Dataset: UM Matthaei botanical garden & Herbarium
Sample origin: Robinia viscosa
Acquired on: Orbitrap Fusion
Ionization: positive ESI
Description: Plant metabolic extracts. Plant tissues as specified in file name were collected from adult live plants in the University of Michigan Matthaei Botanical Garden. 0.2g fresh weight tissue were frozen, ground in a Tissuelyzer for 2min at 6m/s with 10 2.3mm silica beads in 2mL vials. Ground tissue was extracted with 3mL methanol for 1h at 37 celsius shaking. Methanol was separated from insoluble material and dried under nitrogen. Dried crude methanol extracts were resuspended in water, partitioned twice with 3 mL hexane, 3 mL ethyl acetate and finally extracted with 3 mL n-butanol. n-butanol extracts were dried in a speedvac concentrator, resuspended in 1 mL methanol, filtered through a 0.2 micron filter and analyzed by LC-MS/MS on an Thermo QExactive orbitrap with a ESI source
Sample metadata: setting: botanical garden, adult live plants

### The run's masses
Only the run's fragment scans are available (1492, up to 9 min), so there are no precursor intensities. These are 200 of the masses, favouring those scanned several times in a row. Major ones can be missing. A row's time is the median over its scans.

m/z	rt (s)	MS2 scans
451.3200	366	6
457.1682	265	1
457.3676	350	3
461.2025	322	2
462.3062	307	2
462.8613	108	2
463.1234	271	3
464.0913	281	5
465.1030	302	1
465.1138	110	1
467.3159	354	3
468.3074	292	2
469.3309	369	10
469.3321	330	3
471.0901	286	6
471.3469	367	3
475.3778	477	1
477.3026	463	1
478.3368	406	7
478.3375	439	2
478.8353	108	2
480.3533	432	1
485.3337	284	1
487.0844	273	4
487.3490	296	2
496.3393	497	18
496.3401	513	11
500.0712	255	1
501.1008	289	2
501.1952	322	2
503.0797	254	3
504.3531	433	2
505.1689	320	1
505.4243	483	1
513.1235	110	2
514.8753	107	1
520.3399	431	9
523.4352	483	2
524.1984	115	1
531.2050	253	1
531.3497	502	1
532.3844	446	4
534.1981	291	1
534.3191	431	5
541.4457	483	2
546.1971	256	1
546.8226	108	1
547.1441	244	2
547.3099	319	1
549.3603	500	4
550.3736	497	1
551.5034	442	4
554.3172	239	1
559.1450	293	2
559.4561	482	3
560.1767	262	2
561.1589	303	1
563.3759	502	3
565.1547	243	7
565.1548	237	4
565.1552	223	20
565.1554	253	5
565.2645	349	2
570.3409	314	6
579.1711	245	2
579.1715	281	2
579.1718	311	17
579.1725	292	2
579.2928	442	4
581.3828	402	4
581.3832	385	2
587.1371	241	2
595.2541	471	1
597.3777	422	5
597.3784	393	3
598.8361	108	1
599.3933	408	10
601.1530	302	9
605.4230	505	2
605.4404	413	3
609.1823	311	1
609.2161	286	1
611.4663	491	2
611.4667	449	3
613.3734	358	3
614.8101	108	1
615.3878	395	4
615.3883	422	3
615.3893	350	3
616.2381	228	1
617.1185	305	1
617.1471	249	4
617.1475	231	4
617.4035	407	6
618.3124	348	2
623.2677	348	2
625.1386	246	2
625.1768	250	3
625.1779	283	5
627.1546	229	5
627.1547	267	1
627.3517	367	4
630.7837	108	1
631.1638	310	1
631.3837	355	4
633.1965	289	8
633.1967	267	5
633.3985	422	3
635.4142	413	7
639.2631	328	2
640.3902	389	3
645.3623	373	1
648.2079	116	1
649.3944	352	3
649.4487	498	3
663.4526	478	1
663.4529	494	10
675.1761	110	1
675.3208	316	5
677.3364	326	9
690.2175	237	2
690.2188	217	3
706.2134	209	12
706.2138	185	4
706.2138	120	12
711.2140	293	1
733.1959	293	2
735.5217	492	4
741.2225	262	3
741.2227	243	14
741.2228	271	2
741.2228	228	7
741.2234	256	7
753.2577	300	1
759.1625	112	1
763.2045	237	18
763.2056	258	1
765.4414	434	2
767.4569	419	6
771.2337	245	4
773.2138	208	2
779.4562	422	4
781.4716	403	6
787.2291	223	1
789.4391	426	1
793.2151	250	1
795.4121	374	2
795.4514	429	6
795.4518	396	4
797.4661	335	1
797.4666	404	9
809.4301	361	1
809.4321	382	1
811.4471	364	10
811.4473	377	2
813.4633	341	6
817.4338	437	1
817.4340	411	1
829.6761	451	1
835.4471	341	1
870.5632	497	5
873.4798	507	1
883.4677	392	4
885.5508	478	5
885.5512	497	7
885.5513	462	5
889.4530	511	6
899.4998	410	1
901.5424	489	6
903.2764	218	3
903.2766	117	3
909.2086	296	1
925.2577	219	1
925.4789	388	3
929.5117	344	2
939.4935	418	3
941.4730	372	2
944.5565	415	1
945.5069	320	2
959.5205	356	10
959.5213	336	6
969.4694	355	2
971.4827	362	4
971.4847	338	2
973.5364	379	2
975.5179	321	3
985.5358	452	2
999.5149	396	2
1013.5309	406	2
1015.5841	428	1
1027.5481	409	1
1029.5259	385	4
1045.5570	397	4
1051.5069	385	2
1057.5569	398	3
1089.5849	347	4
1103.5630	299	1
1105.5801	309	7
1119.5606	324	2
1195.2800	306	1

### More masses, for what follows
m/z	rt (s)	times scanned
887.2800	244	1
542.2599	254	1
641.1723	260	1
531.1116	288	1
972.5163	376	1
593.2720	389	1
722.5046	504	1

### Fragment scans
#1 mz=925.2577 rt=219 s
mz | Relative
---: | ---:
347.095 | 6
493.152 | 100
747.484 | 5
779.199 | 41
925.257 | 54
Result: [M+Na]+ of C39H50O24; a weak lead is CC1OC(OCC2OC(OC3C(Oc4c(-c5ccc(O)cc5)oc5cc(OC6OC(C)C(O)C(O)C6O)cc(O)c5c4=O)OC(CO)C(O)C3O)C(O)C(O)C2O)C(O)C(O)C1O or something close to it. Class: Flavonoids.
Peak assignments:
- 925.257: precursor
- 779.199: C33H40NaO20+ (C6H10O4 lost)
- 347.095: C12H20NaO10+

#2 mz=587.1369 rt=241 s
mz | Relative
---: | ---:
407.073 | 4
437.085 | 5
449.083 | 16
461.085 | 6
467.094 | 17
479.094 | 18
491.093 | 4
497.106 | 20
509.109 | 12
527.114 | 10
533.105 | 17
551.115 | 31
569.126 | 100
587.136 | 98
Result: [M+Na]+ of C26H28O14. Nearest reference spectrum Schaftoside, O=c1cc(-c2ccc(O)cc2)oc2c(C3OCC(O)C(O)C3O)c(O)c(C3OC(CO)C(O)C(O)C3O)c(O)c12; the fit is partial, so an isomer is as likely. Alternative with the same formula: Isoschaftoside (O=c1cc(-c2ccc(O)cc2)oc2c(C3OC(CO)C(O)C(O)C3O)c(O)c(C3OCC(O)C(O)C3O)c(O)c12).
Peak assignments:
- 587.136: precursor
- 569.126: C26H26NaO13+ (H2O lost)
- 527.114: C24H24NaO12+ (C2H4O2 lost)
- 509.109: C26H21O11+
- 479.094: C23H20NaO10+ (C3H8O4 lost)
- 467.094: C22H20NaO10+ (C4H8O4 lost)
- 449.083: C22H18NaO9+ (C4H10O5 lost)
- 407.073: C20H16NaO8+ (C6H12O6 lost)

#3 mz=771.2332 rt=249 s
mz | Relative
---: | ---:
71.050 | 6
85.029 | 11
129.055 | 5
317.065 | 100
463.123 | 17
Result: [M+H]+ of C34H42O20; a weak lead is COc1cc(-c2oc3cc(OC4OC(COC5OC(C)C(O)C(O)C5O)C(O)C(O)C4O)cc(O)c3c(=O)c2OC2OC(C)C(O)C(O)C2O)ccc1O or something close to it. Class: Flavonoids.
Peak assignments:
- 463.123: C22H23O11+
- 317.065: C16H13O7+
- 129.055: C6H9O3+
- 85.029: C4H5O2+
- 71.050: C4H7O+

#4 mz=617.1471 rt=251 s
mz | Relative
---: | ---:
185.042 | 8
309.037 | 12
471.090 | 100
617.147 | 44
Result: Kaempferol-3-O-glucoside-7-O-rhamnoside, CC1OC(Oc2cc(O)c3c(=O)c(OC4OC(CO)C(O)C(O)C4O)c(-c4ccc(O)cc4)oc3c2)C(O)C(O)C1O or a close isomer (C27H30O15, [M+Na]+). Class: Flavonoids.
Peak assignments:
- 617.147: precursor
- 471.090: C21H20NaO11+ (C6H10O4 lost)
- 309.037: C15H10NaO6+
- 185.042: C6H10NaO5+
Chance of each structure for C27H30O15 [M+Na]+:
- Kaempferol-3-O-glucoside-7-O-rhamnoside, CC1OC(Oc2cc(O)c3c(=O)c(OC4OC(CO)C(O)C(O)C4O)c(-c4ccc(O)cc4)oc3c2)C(O)C(O)C1O: 31%
- kaempferol 3-O-rhamnoside-7-O-glucoside, CC1OC(Oc2c(-c3ccc(O)cc3)oc3cc(OC4OC(CO)C(O)C(O)C4O)cc(O)c3c2=O)C(O)C(O)C1O: 11%
- CC1OC(Oc2cc(O)cc3oc(-c4ccc(O)cc4)c(OC4OC(CO)C(O)C(O)C4O)c(=O)c23)C(O)C(O)C1O: 3%
- something else: 55%

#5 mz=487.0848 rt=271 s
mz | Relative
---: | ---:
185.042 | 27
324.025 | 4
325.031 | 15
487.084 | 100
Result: [M+Na]+ of C21H20O12; a weak lead is Hyperoside, O=c1c(OC2OC(CO)C(O)C(O)C2O)c(-c2ccc(O)c(O)c2)oc2cc(O)cc(O)c12 or something close to it. Class: Flavonoids.
Peak assignments:
- 487.084: precursor
- 325.031: C15H10NaO7+ (C6H10O5 lost)
- 324.025: C15H9NaO7+•
- 185.042: C6H10NaO5+

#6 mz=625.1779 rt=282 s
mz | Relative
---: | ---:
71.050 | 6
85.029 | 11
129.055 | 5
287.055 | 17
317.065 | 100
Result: [M+H]+ of isorhamnetin-3-O-rutinoside (C28H32O16); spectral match. c1(-c2oc3cc(O)cc(O)c3c(=O)c2OC2OC(COC3OC(C)C(O)C(O)C3O)C(O)C(O)C2O)ccc(O)c(OC)c1 Alternative with the same formula: Isorhamnetin 3-O-neohesperidoside (COc1cc(-c2oc3cc(O)cc(O)c3c(=O)c2OC2OC(CO)C(O)C(O)C2OC2OC(C)C(O)C(O)C2O)ccc1O).
Peak assignments:
- 317.065: C16H13O7+
- 129.055: C6H9O3+
- 85.029: C4H5O2+
- 71.050: C4H7O+

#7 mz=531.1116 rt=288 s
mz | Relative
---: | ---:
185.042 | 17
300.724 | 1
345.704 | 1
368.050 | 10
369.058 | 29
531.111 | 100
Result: Likely Syringetin-3-O-glucoside, COc1cc(-c2oc3cc(O)cc(O)c3c(=O)c2OC2OC(CO)C(O)C(O)C2O)cc(OC)c1O or a close isomer (C23H24O13, [M+Na]+).
Peak assignments:
- 531.111: precursor
- 369.058: C17H14NaO8+ (C6H10O5 lost)
- 368.050: C17H13NaO8+•
- 185.042: C6H10NaO5+
Chance of each structure for C23H24O13 [M+Na]+:
- Syringetin-3-O-glucoside, COc1cc(-c2oc3cc(O)cc(O)c3c(=O)c2OC2OC(CO)C(O)C(O)C2O)cc(OC)c1O: 8%
- eupatolitin 3-glucoside, COc1cc2oc(-c3ccc(O)c(O)c3)c(OC3OC(CO)C(O)C(O)C3O)c(=O)c2c(O)c1OC: 4%
- something else: 88%

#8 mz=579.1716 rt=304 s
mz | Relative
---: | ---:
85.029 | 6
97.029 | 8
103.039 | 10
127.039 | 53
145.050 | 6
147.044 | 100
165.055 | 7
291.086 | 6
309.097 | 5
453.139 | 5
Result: [M+H]+ of C27H30O14; a weak lead is Cc1occc(=O)c1OC1OC(COC(=O)CC(C)(O)CC(=O)O)C(O)C(OC(=O)C=Cc2ccc(O)cc2)C1O or something close to it.
Peak assignments:
- 453.139: C21H25O11+ (C6H6O3 lost)
- 309.097: C15H17O7+
- 291.086: C15H15O6+
- 165.055: C9H9O3+
- 147.044: C9H7O2+
- 145.050: C6H9O4+
- 127.039: C6H7O3+
- 103.039: C4H7O3+
- 97.029: C5H5O2+
- 85.029: C4H5O2+
Chance of each structure for C27H30O14 [M+H]+:
- Cc1occc(=O)c1OC1OC(COC(=O)CC(C)(O)CC(=O)O)C(O)C(OC(=O)C=Cc2ccc(O)cc2)C1O: 27%
- Cc1occc(=O)c1OC1OC(COC(=O)CC(C)(O)CC(=O)O)C(OC(=O)C=Cc2ccc(O)cc2)C(O)C1O: 14%
- Cc1occc(=O)c1OC1OC(COC(=O)CC(C)(O)CC(=O)O)C(O)C(O)C1OC(=O)C=Cc1ccc(O)cc1: 13%
- something else: 46%

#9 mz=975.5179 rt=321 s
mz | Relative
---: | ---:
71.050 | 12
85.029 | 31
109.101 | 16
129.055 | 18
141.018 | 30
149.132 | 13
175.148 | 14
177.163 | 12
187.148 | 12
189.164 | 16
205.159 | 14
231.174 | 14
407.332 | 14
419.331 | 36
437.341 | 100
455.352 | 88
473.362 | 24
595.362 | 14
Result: [M+H]+ of C48H78O20; a weak lead is CC1OC(OC2C(OC3C(OC4CCC5(C)C(CCC6(C)C5CC=C5C7CC(C)(CO)C(O)C(O)C7(C)CCC56C)C4(C)CO)OC(C(=O)O)C(O)C3O)OC(CO)C(O)C2O)C(O)C(O)C1O or something close to it.
Peak assignments:
- 473.362: C30H49O4+
- 455.352: C30H47O3+
- 437.341: C30H45O2+
- 419.331: C30H43O+
- 407.332: C29H43O+
- 231.174: C16H23O+
- 205.159: C14H21O+
- 189.164: C14H21+
- 187.148: C14H19+
- 177.163: C13H21+
- 175.148: C13H19+
- 149.132: C11H17+
- 141.018: C6H5O4+
- 129.055: C6H9O3+
- 109.101: C8H13+
- 85.029: C4H5O2+
- 71.050: C4H7O+

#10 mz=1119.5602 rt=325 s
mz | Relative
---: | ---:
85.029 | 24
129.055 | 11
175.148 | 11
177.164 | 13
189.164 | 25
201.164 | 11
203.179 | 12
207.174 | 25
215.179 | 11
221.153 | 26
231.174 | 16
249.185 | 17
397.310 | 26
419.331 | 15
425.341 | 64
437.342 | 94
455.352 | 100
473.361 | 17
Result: [M+H]+ of C54H86O24; a weak lead is Lablaboside B, CC1OC(OC2C(OC3C(OC4CCC5(C)C(CCC6(C)C5CC=C5C7CC(C)(C)CCC7(C(=O)OC7OC(CO)C(O)C(O)C7O)CCC56C)C4(C)CO)OC(C(=O)O)C(O)C3O)OC(CO)C(O)C2O)C(O)C(O)C1O or something close to it. Class: Prenol lipids.
Peak assignments:
- 473.361: C30H49O4+
- 455.352: C30H47O3+
- 437.342: C30H45O2+
- 425.341: C29H45O2+
- 419.331: C30H43O+
- 397.310: C27H41O2+
- 249.185: C16H25O2+
- 231.174: C16H23O+
- 221.153: C14H21O2+
- 215.179: C16H23+
- 207.174: C14H23O+
- 203.179: C15H23+
- 201.164: C15H21+
- 189.164: C14H21+
- 177.164: C13H21+
- 175.148: C13H19+
- 129.055: C6H9O3+
- 85.029: C4H5O2+

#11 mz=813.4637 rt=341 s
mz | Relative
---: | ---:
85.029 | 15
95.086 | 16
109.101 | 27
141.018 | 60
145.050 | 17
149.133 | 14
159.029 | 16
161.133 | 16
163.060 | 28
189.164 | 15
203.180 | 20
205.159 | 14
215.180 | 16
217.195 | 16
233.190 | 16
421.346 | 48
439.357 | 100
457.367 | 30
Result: [M+H]+ of C42H68O15; a weak lead is Kudzusaponin SA1, CC1(C)CC2C3=CCC4C5(C)CCC(OC6OC(C(=O)O)C(O)C(O)C6OC6OC(CO)C(O)C(O)C6O)C(C)(CO)C5CCC4(C)C3(C)CCC2(C)C(O)C1O or something close to it.
Peak assignments:
- 457.367: C30H49O3+
- 439.357: C30H47O2+
- 421.346: C30H45O+
- 233.190: C16H25O+
- 217.195: C16H25+
- 215.180: C16H23+
- 205.159: C14H21O+
- 203.180: C15H23+
- 189.164: C14H21+
- 163.060: C6H11O5+
- 161.133: C12H17+
- 159.029: C6H7O5+
- 149.133: C11H17+
- 145.050: C6H9O4+
- 141.018: C6H5O4+
- 109.101: C8H13+
- 95.086: C7H11+
- 85.029: C4H5O2+
Chance of each structure for C42H68O15 [M+H]+:
- Kudzusaponin SA1, CC1(C)CC2C3=CCC4C5(C)CCC(OC6OC(C(=O)O)C(O)C(O)C6OC6OC(CO)C(O)C(O)C6O)C(C)(CO)C5CCC4(C)C3(C)CCC2(C)C(O)C1O: 16%
- something else: 84%

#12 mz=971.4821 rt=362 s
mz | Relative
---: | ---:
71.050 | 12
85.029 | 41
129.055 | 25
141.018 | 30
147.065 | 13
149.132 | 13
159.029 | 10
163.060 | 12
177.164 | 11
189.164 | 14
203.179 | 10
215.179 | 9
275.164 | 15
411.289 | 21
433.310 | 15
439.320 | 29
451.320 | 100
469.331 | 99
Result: [M+H]+ of C48H74O20; a weak lead is CC1OC(OC2C(OC3C(OC4CCC5(C)C(CCC6(C)C5CC=C5C7CC(C)(C(=O)O)CC(=O)C7(C)CCC56C)C4(C)CO)OC(C(=O)O)C(O)C3O)OC(CO)C(O)C2O)C(O)C(O)C1O or something close to it.
Peak assignments:
- 469.331: C30H45O4+
- 451.320: C30H43O3+
- 439.320: C29H43O3+
- 433.310: C30H41O2+
- 411.289: C27H39O3+
- 275.164: C17H23O3+
- 215.179: C16H23+
- 203.179: C15H23+
- 189.164: C14H21+
- 177.164: C13H21+
- 163.060: C6H11O5+
- 159.029: C6H7O5+
- 149.132: C11H17+
- 147.065: C6H11O4+
- 141.018: C6H5O4+
- 129.055: C6H9O3+
- 85.029: C4H5O2+
- 71.050: C4H7O+

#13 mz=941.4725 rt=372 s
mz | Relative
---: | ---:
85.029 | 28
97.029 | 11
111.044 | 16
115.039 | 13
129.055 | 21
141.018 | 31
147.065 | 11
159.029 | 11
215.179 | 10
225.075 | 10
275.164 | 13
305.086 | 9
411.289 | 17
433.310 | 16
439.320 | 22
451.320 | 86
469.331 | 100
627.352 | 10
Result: [M+H]+ of C47H72O19; a weak lead is Melilotussaponin O2, CC1OC(OC2C(OC3C(OC4CCC5(C)C(CCC6(C)C5CC=C5C7CC(C)(C(=O)O)CC(=O)C7(C)CCC56C)C4(C)CO)OC(C(=O)O)C(O)C3O)OCC(O)C2O)C(O)C(O)C1O or something close to it.
Peak assignments:
- 627.352: C36H51O9+
- 469.331: C30H45O4+
- 451.320: C30H43O3+
- 439.320: C29H43O3+
- 433.310: C30H41O2+
- 411.289: C27H39O3+
- 305.086: C12H17O9+
- 275.164: C17H23O3+
- 225.075: C11H13O5+
- 215.179: C16H23+
- 159.029: C6H7O5+
- 147.065: C6H11O4+
- 141.018: C6H5O4+
- 129.055: C6H9O3+
- 115.039: C5H7O3+
- 111.044: C6H7O2+
- 97.029: C5H5O2+
- 85.029: C4H5O2+
Chance of each structure for C47H72O19 [M+H]+:
- Melilotussaponin O2, CC1OC(OC2C(OC3C(OC4CCC5(C)C(CCC6(C)C5CC=C5C7CC(C)(C(=O)O)CC(=O)C7(C)CCC56C)C4(C)CO)OC(C(=O)O)C(O)C3O)OCC(O)C2O)C(O)C(O)C1O: 24%
- something else: 76%

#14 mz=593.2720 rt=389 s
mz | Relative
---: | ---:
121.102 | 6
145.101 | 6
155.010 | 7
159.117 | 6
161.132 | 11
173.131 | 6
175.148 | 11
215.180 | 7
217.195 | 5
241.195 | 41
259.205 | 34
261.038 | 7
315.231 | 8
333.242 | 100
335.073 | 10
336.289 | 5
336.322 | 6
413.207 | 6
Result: Probably LPI 18:4, C27H45O12P, as [M+H]+.
Peak assignments:
- 413.207: C21H34O6P+ (C6H12O6 lost)
- 335.073: C9H20O11P+
- 333.242: C21H33O3+
- 315.231: C21H31O2+
- 261.038: C6H14O9P+
- 259.205: C18H27O+
- 241.195: C18H25+
- 217.195: C16H25+
- 215.180: C16H23+
- 175.148: C13H19+
- 161.132: C12H17+
- 159.117: C12H15+
- 155.010: C3H8O5P+
- 145.101: C11H13+
- 121.102: C9H13+

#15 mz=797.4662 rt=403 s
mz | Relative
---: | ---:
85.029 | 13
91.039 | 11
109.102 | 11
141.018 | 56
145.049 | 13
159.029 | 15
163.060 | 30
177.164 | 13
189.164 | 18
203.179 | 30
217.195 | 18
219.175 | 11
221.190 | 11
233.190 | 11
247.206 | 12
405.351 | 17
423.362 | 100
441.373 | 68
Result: [M+H]+ of C42H68O14; a weak lead is Soyasaponin III, CC1(C)CC(O)C2(C)CCC3(C)C(=CCC4C5(C)CCC(OC6OC(C(=O)O)C(O)C(O)C6OC6OC(CO)C(O)C(O)C6O)C(C)(CO)C5CCC43C)C2C1 or something close to it. Class: Prenol lipids.
Peak assignments:
- 441.373: C30H49O2+
- 423.362: C30H47O+
- 405.351: C30H45+
- 247.206: C17H27O+
- 233.190: C16H25O+
- 221.190: C15H25O+
- 219.175: C15H23O+
- 217.195: C16H25+
- 203.179: C15H23+
- 189.164: C14H21+
- 177.164: C13H21+
- 163.060: C6H11O5+
- 159.029: C6H7O5+
- 145.049: C6H9O4+
- 141.018: C6H5O4+
- 109.102: C8H13+
- 91.039: C3H7O3+
- 85.029: C4H5O2+

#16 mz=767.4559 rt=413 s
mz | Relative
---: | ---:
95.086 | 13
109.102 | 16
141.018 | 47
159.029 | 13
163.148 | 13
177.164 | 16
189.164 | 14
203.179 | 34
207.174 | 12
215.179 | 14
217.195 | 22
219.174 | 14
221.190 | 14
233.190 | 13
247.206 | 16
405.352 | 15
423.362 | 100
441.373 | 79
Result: Likely Soyasaponin IV, CC1(C)CC(O)C2(C)CCC3(C)C(=CCC4C5(C)CCC(OC6OC(C(=O)O)C(O)C(O)C6OC6OCC(O)C(O)C6O)C(C)(CO)C5CCC43C)C2C1 or a close isomer (C41H66O13, [M+H]+).
Peak assignments:
- 441.373: C30H49O2+
- 423.362: C30H47O+
- 405.352: C30H45+
- 247.206: C17H27O+
- 233.190: C16H25O+
- 221.190: C15H25O+
- 219.174: C15H23O+
- 217.195: C16H25+
- 215.179: C16H23+
- 207.174: C14H23O+
- 203.179: C15H23+
- 189.164: C14H21+
- 177.164: C13H21+
- 163.148: C12H19+
- 159.029: C6H7O5+
- 141.018: C6H5O4+
- 109.102: C8H13+
- 95.086: C7H11+
Chance of each structure for C41H66O13 [M+H]+:
- Soyasaponin IV, CC1(C)CC(O)C2(C)CCC3(C)C(=CCC4C5(C)CCC(OC6OC(C(=O)O)C(O)C(O)C6OC6OCC(O)C(O)C6O)C(C)(CO)C5CCC43C)C2C1: 14%
- something else: 86%

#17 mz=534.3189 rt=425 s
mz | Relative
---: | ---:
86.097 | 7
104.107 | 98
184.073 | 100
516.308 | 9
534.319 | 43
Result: Probably PC 18:2, C26H48NO8P, as [M+H]+.
Peak assignments:
- 534.319: precursor
- 516.308: C26H47NO7P+ (H2O lost)
- 184.073: C5H15NO4P+
- 104.107: C5H14NO+
- 86.097: C5H12N+

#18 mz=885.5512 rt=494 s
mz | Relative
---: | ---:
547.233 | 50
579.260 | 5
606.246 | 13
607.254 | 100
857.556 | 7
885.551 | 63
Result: [M+H]+ of C55H72N4O6; a weak lead is Pheophytin-b, C=Cc1c(C)c2cc3nc(c4c5[nH]c(cc6nc(cc1[nH]2)C(C=O)=C6CC)c(C)c5C(=O)C4C(=O)OC)C(CCC(=O)OCC=C(C)CCCC(C)CCCC(C)CCCC(C)C)C3C or something close to it.
Peak assignments:
- 885.551: precursor
- 857.556: C54H73N4O5+ (CO lost)
- 607.254: C35H35N4O6+
- 606.246: C35H34N4O6+•
- 579.260: C34H35N4O5+
- 547.233: C33H31N4O4+

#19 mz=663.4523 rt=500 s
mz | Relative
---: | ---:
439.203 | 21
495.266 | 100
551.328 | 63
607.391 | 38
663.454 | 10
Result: C42H63O4P, seen as [M+H]+. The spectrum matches Tris(2,4-di-tert-butylphenyl)phosphate, CC(C)(C)c1ccc(OP(=O)(Oc2ccc(C(C)(C)C)cc2C(C)(C)C)Oc2ccc(C(C)(C)C)cc2C(C)(C)C)c(C(C)(C)C)c1 (MSI level 2).
Peak assignments:
- 663.454: precursor
- 607.391: C38H56O4P+ (C4H8 lost)
- 551.328: C34H48O4P+ (C8H16 lost)
- 495.266: C30H40O4P+ (C12H24 lost)
- 439.203: C26H32O4P+

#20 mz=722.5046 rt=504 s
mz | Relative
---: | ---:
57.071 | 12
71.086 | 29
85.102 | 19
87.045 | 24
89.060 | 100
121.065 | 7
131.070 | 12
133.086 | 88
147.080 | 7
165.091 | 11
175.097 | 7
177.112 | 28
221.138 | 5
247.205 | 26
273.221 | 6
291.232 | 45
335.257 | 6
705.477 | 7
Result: [M+NH4]+ of C37H68O12; a weak lead is CCCCCCCCCc1ccc(OCCOCCOCCOCCOCCOCCOCCOCCOCCOCCOCCO)cc1 or something close to it.
Peak assignments:
- 705.477: C37H69O12+ (NH3 lost)
- 335.257: C21H35O3+
- 291.232: C19H31O2+
- 273.221: C19H29O+
- 247.205: C17H27O+
- 221.138: C10H21O5+
- 177.112: C8H17O4+
- 175.097: C8H15O4+
- 165.091: C10H13O2+
- 147.080: C10H11O+
- 133.086: C6H13O3+
- 131.070: C6H11O3+
- 121.065: C8H9O+
- 89.060: C4H9O2+
- 87.045: C4H7O2+
- 85.102: C6H13+
- 71.086: C5H11+
- 57.071: C4H9+
Chance of each structure for C37H68O12 [M+NH4]+:
- CCCCCCCCCc1ccc(OCCOCCOCCOCCOCCOCCOCCOCCOCCOCCOCCO)cc1: 37%
- CCCCCCC(C)(C)c1ccc(OCCOCCOCCOCCOCCOCCOCCOCCOCCOCCOCCO)cc1: 11%
- CCC(C)CCC(CC)c1ccc(OCCOCCOCCOCCOCCOCCOCCOCCOCCOCCOCCO)cc1: 6%
- something else: 46%

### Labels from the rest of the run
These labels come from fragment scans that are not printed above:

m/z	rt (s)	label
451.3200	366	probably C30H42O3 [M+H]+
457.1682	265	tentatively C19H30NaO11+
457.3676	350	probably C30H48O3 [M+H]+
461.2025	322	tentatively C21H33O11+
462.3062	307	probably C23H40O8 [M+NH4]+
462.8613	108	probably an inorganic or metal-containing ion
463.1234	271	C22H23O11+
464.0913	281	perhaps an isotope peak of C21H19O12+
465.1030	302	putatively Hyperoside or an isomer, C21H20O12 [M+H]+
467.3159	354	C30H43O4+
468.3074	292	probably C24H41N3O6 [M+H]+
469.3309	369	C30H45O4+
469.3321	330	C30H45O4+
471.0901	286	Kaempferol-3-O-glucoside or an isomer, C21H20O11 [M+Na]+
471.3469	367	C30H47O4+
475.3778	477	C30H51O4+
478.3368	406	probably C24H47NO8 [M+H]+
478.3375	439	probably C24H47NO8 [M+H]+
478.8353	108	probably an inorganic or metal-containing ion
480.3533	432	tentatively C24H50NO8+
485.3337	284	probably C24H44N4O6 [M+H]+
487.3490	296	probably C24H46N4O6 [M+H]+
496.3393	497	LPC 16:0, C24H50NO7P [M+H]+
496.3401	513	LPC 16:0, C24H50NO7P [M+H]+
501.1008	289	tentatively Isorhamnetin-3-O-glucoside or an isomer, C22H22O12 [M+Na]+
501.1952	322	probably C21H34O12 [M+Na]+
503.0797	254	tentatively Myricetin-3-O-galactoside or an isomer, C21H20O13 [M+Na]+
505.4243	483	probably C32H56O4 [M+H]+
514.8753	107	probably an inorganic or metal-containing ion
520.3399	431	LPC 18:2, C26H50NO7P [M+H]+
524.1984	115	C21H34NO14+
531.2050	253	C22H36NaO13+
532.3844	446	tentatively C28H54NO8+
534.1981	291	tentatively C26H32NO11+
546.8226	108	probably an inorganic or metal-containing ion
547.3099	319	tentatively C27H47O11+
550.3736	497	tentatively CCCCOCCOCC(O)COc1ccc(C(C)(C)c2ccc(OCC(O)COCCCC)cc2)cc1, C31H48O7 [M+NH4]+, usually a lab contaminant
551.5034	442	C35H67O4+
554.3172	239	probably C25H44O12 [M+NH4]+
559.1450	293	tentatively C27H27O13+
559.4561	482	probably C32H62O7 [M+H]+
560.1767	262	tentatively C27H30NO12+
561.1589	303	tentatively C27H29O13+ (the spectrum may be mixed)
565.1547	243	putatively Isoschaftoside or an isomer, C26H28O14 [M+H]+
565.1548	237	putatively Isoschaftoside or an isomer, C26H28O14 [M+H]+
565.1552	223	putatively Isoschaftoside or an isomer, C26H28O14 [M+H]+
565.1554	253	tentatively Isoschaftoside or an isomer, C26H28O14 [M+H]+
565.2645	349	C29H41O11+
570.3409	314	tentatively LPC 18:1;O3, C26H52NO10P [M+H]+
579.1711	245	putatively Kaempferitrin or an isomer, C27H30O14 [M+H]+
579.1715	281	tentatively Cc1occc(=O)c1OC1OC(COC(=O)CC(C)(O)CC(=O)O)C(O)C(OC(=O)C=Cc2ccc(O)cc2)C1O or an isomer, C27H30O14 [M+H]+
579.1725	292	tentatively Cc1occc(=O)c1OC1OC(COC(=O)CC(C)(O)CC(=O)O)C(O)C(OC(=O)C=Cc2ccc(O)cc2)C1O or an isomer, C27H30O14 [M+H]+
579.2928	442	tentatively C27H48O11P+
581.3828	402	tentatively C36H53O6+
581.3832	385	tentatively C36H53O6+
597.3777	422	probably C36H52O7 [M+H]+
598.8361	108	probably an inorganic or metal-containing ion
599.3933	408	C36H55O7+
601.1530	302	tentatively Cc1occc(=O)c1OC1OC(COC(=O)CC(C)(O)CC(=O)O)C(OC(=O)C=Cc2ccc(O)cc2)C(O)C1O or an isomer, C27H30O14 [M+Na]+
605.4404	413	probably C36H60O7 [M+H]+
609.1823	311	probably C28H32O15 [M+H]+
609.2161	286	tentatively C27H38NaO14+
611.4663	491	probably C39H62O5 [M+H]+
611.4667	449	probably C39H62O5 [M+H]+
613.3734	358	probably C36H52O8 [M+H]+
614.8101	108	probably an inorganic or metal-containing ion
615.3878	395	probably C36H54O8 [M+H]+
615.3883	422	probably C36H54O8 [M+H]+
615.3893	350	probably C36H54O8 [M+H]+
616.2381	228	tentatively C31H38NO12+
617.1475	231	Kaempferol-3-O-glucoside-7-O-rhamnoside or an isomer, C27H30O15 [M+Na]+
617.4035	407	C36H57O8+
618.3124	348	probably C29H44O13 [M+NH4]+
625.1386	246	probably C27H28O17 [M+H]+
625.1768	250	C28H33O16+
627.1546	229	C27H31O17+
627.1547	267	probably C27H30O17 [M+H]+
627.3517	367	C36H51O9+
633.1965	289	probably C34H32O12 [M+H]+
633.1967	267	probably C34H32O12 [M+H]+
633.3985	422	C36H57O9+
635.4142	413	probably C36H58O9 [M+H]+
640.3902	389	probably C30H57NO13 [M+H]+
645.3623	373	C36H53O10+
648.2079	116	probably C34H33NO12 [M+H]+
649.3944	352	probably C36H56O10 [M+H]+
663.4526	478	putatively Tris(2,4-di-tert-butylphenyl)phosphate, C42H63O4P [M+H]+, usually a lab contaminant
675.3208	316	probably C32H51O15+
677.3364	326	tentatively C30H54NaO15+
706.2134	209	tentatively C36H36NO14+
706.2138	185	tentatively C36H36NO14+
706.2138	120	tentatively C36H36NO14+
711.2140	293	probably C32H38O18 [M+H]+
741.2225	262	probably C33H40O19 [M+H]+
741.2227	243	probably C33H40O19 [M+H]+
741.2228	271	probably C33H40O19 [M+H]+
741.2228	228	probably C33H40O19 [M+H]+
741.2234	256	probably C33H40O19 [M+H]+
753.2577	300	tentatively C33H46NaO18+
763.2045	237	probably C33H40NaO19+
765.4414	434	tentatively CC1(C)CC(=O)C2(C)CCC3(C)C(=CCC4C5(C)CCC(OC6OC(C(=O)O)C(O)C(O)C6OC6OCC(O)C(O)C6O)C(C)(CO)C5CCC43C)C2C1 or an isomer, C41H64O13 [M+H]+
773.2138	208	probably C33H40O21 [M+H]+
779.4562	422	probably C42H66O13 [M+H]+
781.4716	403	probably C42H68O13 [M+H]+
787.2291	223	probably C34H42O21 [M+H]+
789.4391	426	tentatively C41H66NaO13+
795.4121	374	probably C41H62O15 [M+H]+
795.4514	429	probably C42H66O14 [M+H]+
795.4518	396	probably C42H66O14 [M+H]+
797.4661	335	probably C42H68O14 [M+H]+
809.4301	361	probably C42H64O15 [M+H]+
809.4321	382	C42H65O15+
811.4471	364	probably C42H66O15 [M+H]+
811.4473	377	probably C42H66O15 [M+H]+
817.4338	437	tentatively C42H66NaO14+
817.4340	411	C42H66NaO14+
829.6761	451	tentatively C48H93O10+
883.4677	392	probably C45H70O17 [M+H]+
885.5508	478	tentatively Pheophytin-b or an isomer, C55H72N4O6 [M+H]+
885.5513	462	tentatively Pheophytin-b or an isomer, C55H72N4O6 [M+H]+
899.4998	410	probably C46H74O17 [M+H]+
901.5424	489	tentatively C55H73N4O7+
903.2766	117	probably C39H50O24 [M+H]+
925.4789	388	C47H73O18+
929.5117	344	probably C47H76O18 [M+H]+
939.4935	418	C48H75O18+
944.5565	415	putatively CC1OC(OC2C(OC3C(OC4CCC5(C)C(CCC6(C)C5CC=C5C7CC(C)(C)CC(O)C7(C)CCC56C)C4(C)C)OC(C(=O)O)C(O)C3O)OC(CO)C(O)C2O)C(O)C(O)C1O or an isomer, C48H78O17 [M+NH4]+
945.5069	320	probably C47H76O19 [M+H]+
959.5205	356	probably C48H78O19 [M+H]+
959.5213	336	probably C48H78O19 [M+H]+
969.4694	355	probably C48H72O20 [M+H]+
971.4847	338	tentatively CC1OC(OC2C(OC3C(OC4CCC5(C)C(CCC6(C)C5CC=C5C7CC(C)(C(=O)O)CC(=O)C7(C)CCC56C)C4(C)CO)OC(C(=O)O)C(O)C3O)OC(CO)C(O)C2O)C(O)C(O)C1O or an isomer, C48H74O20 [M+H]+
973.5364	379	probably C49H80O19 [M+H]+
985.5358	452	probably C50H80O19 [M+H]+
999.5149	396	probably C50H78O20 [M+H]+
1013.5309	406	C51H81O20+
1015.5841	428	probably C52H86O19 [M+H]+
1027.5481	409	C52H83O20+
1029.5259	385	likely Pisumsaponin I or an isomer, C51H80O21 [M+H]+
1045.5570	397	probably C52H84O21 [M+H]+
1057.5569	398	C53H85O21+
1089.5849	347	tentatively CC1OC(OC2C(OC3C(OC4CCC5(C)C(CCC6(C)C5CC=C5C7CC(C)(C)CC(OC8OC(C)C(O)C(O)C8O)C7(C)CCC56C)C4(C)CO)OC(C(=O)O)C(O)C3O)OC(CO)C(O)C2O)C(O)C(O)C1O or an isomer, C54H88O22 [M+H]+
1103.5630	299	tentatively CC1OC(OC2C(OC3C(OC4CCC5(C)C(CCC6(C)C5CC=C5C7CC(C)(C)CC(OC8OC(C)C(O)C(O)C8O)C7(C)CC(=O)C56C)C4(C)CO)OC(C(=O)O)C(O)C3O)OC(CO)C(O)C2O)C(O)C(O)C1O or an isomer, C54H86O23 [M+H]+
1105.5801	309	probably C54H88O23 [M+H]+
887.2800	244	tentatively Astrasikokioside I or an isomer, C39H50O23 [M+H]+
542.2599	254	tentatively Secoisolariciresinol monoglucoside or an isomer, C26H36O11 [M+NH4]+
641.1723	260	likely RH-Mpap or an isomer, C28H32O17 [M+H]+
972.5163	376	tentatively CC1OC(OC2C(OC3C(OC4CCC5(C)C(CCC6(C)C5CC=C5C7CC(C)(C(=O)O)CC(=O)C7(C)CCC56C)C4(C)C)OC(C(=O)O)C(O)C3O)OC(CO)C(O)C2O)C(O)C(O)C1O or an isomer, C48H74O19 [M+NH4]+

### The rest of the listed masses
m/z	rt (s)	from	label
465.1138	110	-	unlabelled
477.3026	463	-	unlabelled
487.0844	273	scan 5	tentatively Hyperoside or an isomer, C21H20O12 [M+Na]+
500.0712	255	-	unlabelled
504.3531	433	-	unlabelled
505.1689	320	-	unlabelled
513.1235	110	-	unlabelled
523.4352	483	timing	probably [M+H-2H2O]+ of the molecule that gives 559.4561 (C32H62O7)
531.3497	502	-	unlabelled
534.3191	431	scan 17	likely PC 18:2, C26H48NO8P [M+H]+
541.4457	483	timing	probably [M+H-H2O]+ of the molecule that gives 559.4561 (C32H62O7)
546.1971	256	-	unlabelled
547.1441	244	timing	probably [M+H-H2O]+ of the molecule that gives 565.1547 (putatively Isoschaftoside or an isomer)
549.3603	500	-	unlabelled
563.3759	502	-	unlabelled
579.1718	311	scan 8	tentatively Cc1occc(=O)c1OC1OC(COC(=O)CC(C)(O)CC(=O)O)C(O)C(OC(=O)C=Cc2ccc(O)cc2)C1O or an isomer, C27H30O14 [M+H]+
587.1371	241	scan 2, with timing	tentatively Schaftoside or an isomer, C26H28O14 [M+Na]+, though it may just be [M+Na]+ of the molecule that gives 565.1547 (putatively Isoschaftoside or an isomer)
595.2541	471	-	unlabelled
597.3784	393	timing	probably [M+H-H2O]+ of the molecule that gives 615.3878 (C36H54O8)
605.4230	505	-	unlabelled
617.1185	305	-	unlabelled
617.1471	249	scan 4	Kaempferol-3-O-glucoside-7-O-rhamnoside or an isomer, C27H30O15 [M+Na]+
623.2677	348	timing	probably [M+Na]+ of the molecule that gives 618.3124 (C29H44O13)
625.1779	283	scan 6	putatively isorhamnetin-3-O-rutinoside or an isomer, C28H32O16 [M+H]+
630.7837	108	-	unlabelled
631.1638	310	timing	probably [M+Na]+ of the molecule that gives 609.1823 (C28H32O15)
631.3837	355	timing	probably [M+H-H2O]+ of the molecule that gives 649.3944 (C36H56O10)
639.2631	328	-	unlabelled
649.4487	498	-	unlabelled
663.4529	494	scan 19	putatively Tris(2,4-di-tert-butylphenyl)phosphate, C42H63O4P [M+H]+, usually a lab contaminant
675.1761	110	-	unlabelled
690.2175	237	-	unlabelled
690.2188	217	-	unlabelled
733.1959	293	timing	probably [M+Na]+ of the molecule that gives 711.2140 (C32H38O18)
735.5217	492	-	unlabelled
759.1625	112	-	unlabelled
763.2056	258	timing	probably [M+Na]+ of the molecule that gives 741.2225 (C33H40O19)
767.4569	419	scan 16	likely Soyasaponin IV or an isomer, C41H66O13 [M+H]+
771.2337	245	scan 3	tentatively COc1cc(-c2oc3cc(OC4OC(COC5OC(C)C(O)C(O)C5O)C(O)C(O)C4O)cc(O)c3c(=O)c2OC2OC(C)C(O)C(O)C2O)ccc1O or an isomer, C34H42O20 [M+H]+
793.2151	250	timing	probably [M+Na]+ of the molecule that gives 771.2337 (C34H42O20)
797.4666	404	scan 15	tentatively Soyasaponin III or an isomer, C42H68O14 [M+H]+
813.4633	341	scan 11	tentatively Kudzusaponin SA1 or an isomer, C42H68O15 [M+H]+
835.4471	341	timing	probably [M+Na]+ of the molecule that gives 813.4633 (tentatively Kudzusaponin SA1 or an isomer)
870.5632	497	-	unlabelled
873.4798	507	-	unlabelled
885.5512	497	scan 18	tentatively Pheophytin-b or an isomer, C55H72N4O6 [M+H]+
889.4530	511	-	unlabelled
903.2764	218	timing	probably [M+H]+ of the molecule that gives 925.2577 (C39H50O24)
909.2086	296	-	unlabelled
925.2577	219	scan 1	tentatively CC1OC(OCC2OC(OC3C(Oc4c(-c5ccc(O)cc5)oc5cc(OC6OC(C)C(O)C(O)C6O)cc(O)c5c4=O)OC(CO)C(O)C3O)C(O)C(O)C2O)C(O)C(O)C1O or an isomer, C39H50O24 [M+Na]+
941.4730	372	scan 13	tentatively Melilotussaponin O2 or an isomer, C47H72O19 [M+H]+
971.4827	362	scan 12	tentatively CC1OC(OC2C(OC3C(OC4CCC5(C)C(CCC6(C)C5CC=C5C7CC(C)(C(=O)O)CC(=O)C7(C)CCC56C)C4(C)CO)OC(C(=O)O)C(O)C3O)OC(CO)C(O)C2O)C(O)C(O)C1O or an isomer, C48H74O20 [M+H]+
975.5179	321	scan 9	tentatively CC1OC(OC2C(OC3C(OC4CCC5(C)C(CCC6(C)C5CC=C5C7CC(C)(CO)C(O)C(O)C7(C)CCC56C)C4(C)CO)OC(C(=O)O)C(O)C3O)OC(CO)C(O)C2O)C(O)C(O)C1O or an isomer, C48H78O20 [M+H]+
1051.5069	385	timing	probably [M+Na]+ of the molecule that gives 1029.5259 (likely Pisumsaponin I or an isomer)
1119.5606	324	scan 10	tentatively Lablaboside B or an isomer, C54H86O24 [M+H]+
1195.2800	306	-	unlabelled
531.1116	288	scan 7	likely Syringetin-3-O-glucoside or an isomer, C23H24O13 [M+Na]+
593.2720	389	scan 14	likely LPI 18:4, C27H45O12P [M+H]+
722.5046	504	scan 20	tentatively CCCCCCCCCc1ccc(OCCOCCOCCOCCOCCOCCOCCOCCOCCOCCOCCO)cc1 or an isomer, C37H68O12 [M+NH4]+, usually a lab contaminant

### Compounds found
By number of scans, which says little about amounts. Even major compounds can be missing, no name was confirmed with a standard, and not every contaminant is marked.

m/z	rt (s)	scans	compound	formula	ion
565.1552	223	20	putatively Isoschaftoside or an isomer	C26H28O14	[M+H]+
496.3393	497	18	LPC 16:0	C24H50NO7P	[M+H]+
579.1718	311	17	tentatively Cc1occc(=O)c1OC1OC(COC(=O)CC(C)(O)CC(=O)O)C(O)C(OC(=O)C=Cc2ccc(O)cc2)C1O or an isomer	C27H30O14	[M+H]+
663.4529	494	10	putatively Tris(2,4-di-tert-butylphenyl)phosphate, usually a lab contaminant	C42H63O4P	[M+H]+
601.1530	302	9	tentatively Cc1occc(=O)c1OC1OC(COC(=O)CC(C)(O)CC(=O)O)C(OC(=O)C=Cc2ccc(O)cc2)C(O)C1O or an isomer	C27H30O14	[M+Na]+
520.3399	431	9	LPC 18:2	C26H50NO7P	[M+H]+
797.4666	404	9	tentatively Soyasaponin III or an isomer	C42H68O14	[M+H]+
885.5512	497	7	tentatively Pheophytin-b or an isomer	C55H72N4O6	[M+H]+
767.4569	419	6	likely Soyasaponin IV or an isomer	C41H66O13	[M+H]+
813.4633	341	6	tentatively Kudzusaponin SA1 or an isomer	C42H68O15	[M+H]+
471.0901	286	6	Kaempferol-3-O-glucoside or an isomer	C21H20O11	[M+Na]+
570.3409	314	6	tentatively LPC 18:1;O3	C26H52NO10P	[M+H]+
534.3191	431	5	likely PC 18:2	C26H48NO8P	[M+H]+
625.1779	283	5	putatively isorhamnetin-3-O-rutinoside or an isomer	C28H32O16	[M+H]+
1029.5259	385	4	likely Pisumsaponin I or an isomer	C51H80O21	[M+H]+
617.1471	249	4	Kaempferol-3-O-glucoside-7-O-rhamnoside or an isomer	C27H30O15	[M+Na]+
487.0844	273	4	tentatively Hyperoside or an isomer	C21H20O12	[M+Na]+
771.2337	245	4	tentatively COc1cc(-c2oc3cc(OC4OC(COC5OC(C)C(O)C(O)C5O)C(O)C(O)C4O)cc(O)c3c(=O)c2OC2OC(C)C(O)C(O)C2O)ccc1O or an isomer	C34H42O20	[M+H]+
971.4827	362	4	tentatively CC1OC(OC2C(OC3C(OC4CCC5(C)C(CCC6(C)C5CC=C5C7CC(C)(C(=O)O)CC(=O)C7(C)CCC56C)C4(C)CO)OC(C(=O)O)C(O)C3O)OC(CO)C(O)C2O)C(O)C(O)C1O or an isomer	C48H74O20	[M+H]+
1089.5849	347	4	tentatively CC1OC(OC2C(OC3C(OC4CCC5(C)C(CCC6(C)C5CC=C5C7CC(C)(C)CC(OC8OC(C)C(O)C(O)C8O)C7(C)CCC56C)C4(C)CO)OC(C(=O)O)C(O)C3O)OC(CO)C(O)C2O)C(O)C(O)C1O or an isomer	C54H88O22	[M+H]+
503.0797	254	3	tentatively Myricetin-3-O-galactoside or an isomer	C21H20O13	[M+Na]+
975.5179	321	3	tentatively CC1OC(OC2C(OC3C(OC4CCC5(C)C(CCC6(C)C5CC=C5C7CC(C)(CO)C(O)C(O)C7(C)CCC56C)C4(C)CO)OC(C(=O)O)C(O)C3O)OC(CO)C(O)C2O)C(O)C(O)C1O or an isomer	C48H78O20	[M+H]+
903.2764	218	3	tentatively CC1OC(OCC2OC(OC3C(Oc4c(-c5ccc(O)cc5)oc5cc(OC6OC(C)C(O)C(O)C6O)cc(O)c5c4=O)OC(CO)C(O)C3O)C(O)C(O)C2O)C(O)C(O)C1O or an isomer	C39H50O24	probably [M+H]+
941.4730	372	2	tentatively Melilotussaponin O2 or an isomer	C47H72O19	[M+H]+
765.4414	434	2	tentatively CC1(C)CC(=O)C2(C)CCC3(C)C(=CCC4C5(C)CCC(OC6OC(C(=O)O)C(O)C(O)C6OC6OCC(O)C(O)C6O)C(C)(CO)C5CCC43C)C2C1 or an isomer	C41H64O13	[M+H]+
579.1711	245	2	putatively Kaempferitrin or an isomer	C27H30O14	[M+H]+
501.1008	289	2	tentatively Isorhamnetin-3-O-glucoside or an isomer	C22H22O12	[M+Na]+
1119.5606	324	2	tentatively Lablaboside B or an isomer	C54H86O24	[M+H]+
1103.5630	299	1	tentatively CC1OC(OC2C(OC3C(OC4CCC5(C)C(CCC6(C)C5CC=C5C7CC(C)(C)CC(OC8OC(C)C(O)C(O)C8O)C7(C)CC(=O)C56C)C4(C)CO)OC(C(=O)O)C(O)C3O)OC(CO)C(O)C2O)C(O)C(O)C1O or an isomer	C54H86O23	[M+H]+
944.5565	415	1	putatively CC1OC(OC2C(OC3C(OC4CCC5(C)C(CCC6(C)C5CC=C5C7CC(C)(C)CC(O)C7(C)CCC56C)C4(C)C)OC(C(=O)O)C(O)C3O)OC(CO)C(O)C2O)C(O)C(O)C1O or an isomer	C48H78O17	[M+NH4]+
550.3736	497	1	tentatively CCCCOCCOCC(O)COc1ccc(C(C)(C)c2ccc(OCC(O)COCCCC)cc2)cc1, usually a lab contaminant	C31H48O7	[M+NH4]+
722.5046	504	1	tentatively CCCCCCCCCc1ccc(OCCOCCOCCOCCOCCOCCOCCOCCOCCOCCOCCO)cc1 or an isomer, usually a lab contaminant	C37H68O12	[M+NH4]+
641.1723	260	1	likely RH-Mpap or an isomer	C28H32O17	[M+H]+
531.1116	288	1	likely Syringetin-3-O-glucoside or an isomer	C23H24O13	[M+Na]+
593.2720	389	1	likely LPI 18:4	C27H45O12P	[M+H]+
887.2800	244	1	tentatively Astrasikokioside I or an isomer	C39H50O23	[M+H]+
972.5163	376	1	tentatively CC1OC(OC2C(OC3C(OC4CCC5(C)C(CCC6(C)C5CC=C5C7CC(C)(C(=O)O)CC(=O)C7(C)CCC56C)C4(C)C)OC(C(=O)O)C(O)C3O)OC(CO)C(O)C2O)C(O)C(O)C1O or an isomer	C48H74O19	[M+NH4]+
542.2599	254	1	tentatively Secoisolariciresinol monoglucoside or an isomer	C26H36O11	[M+NH4]+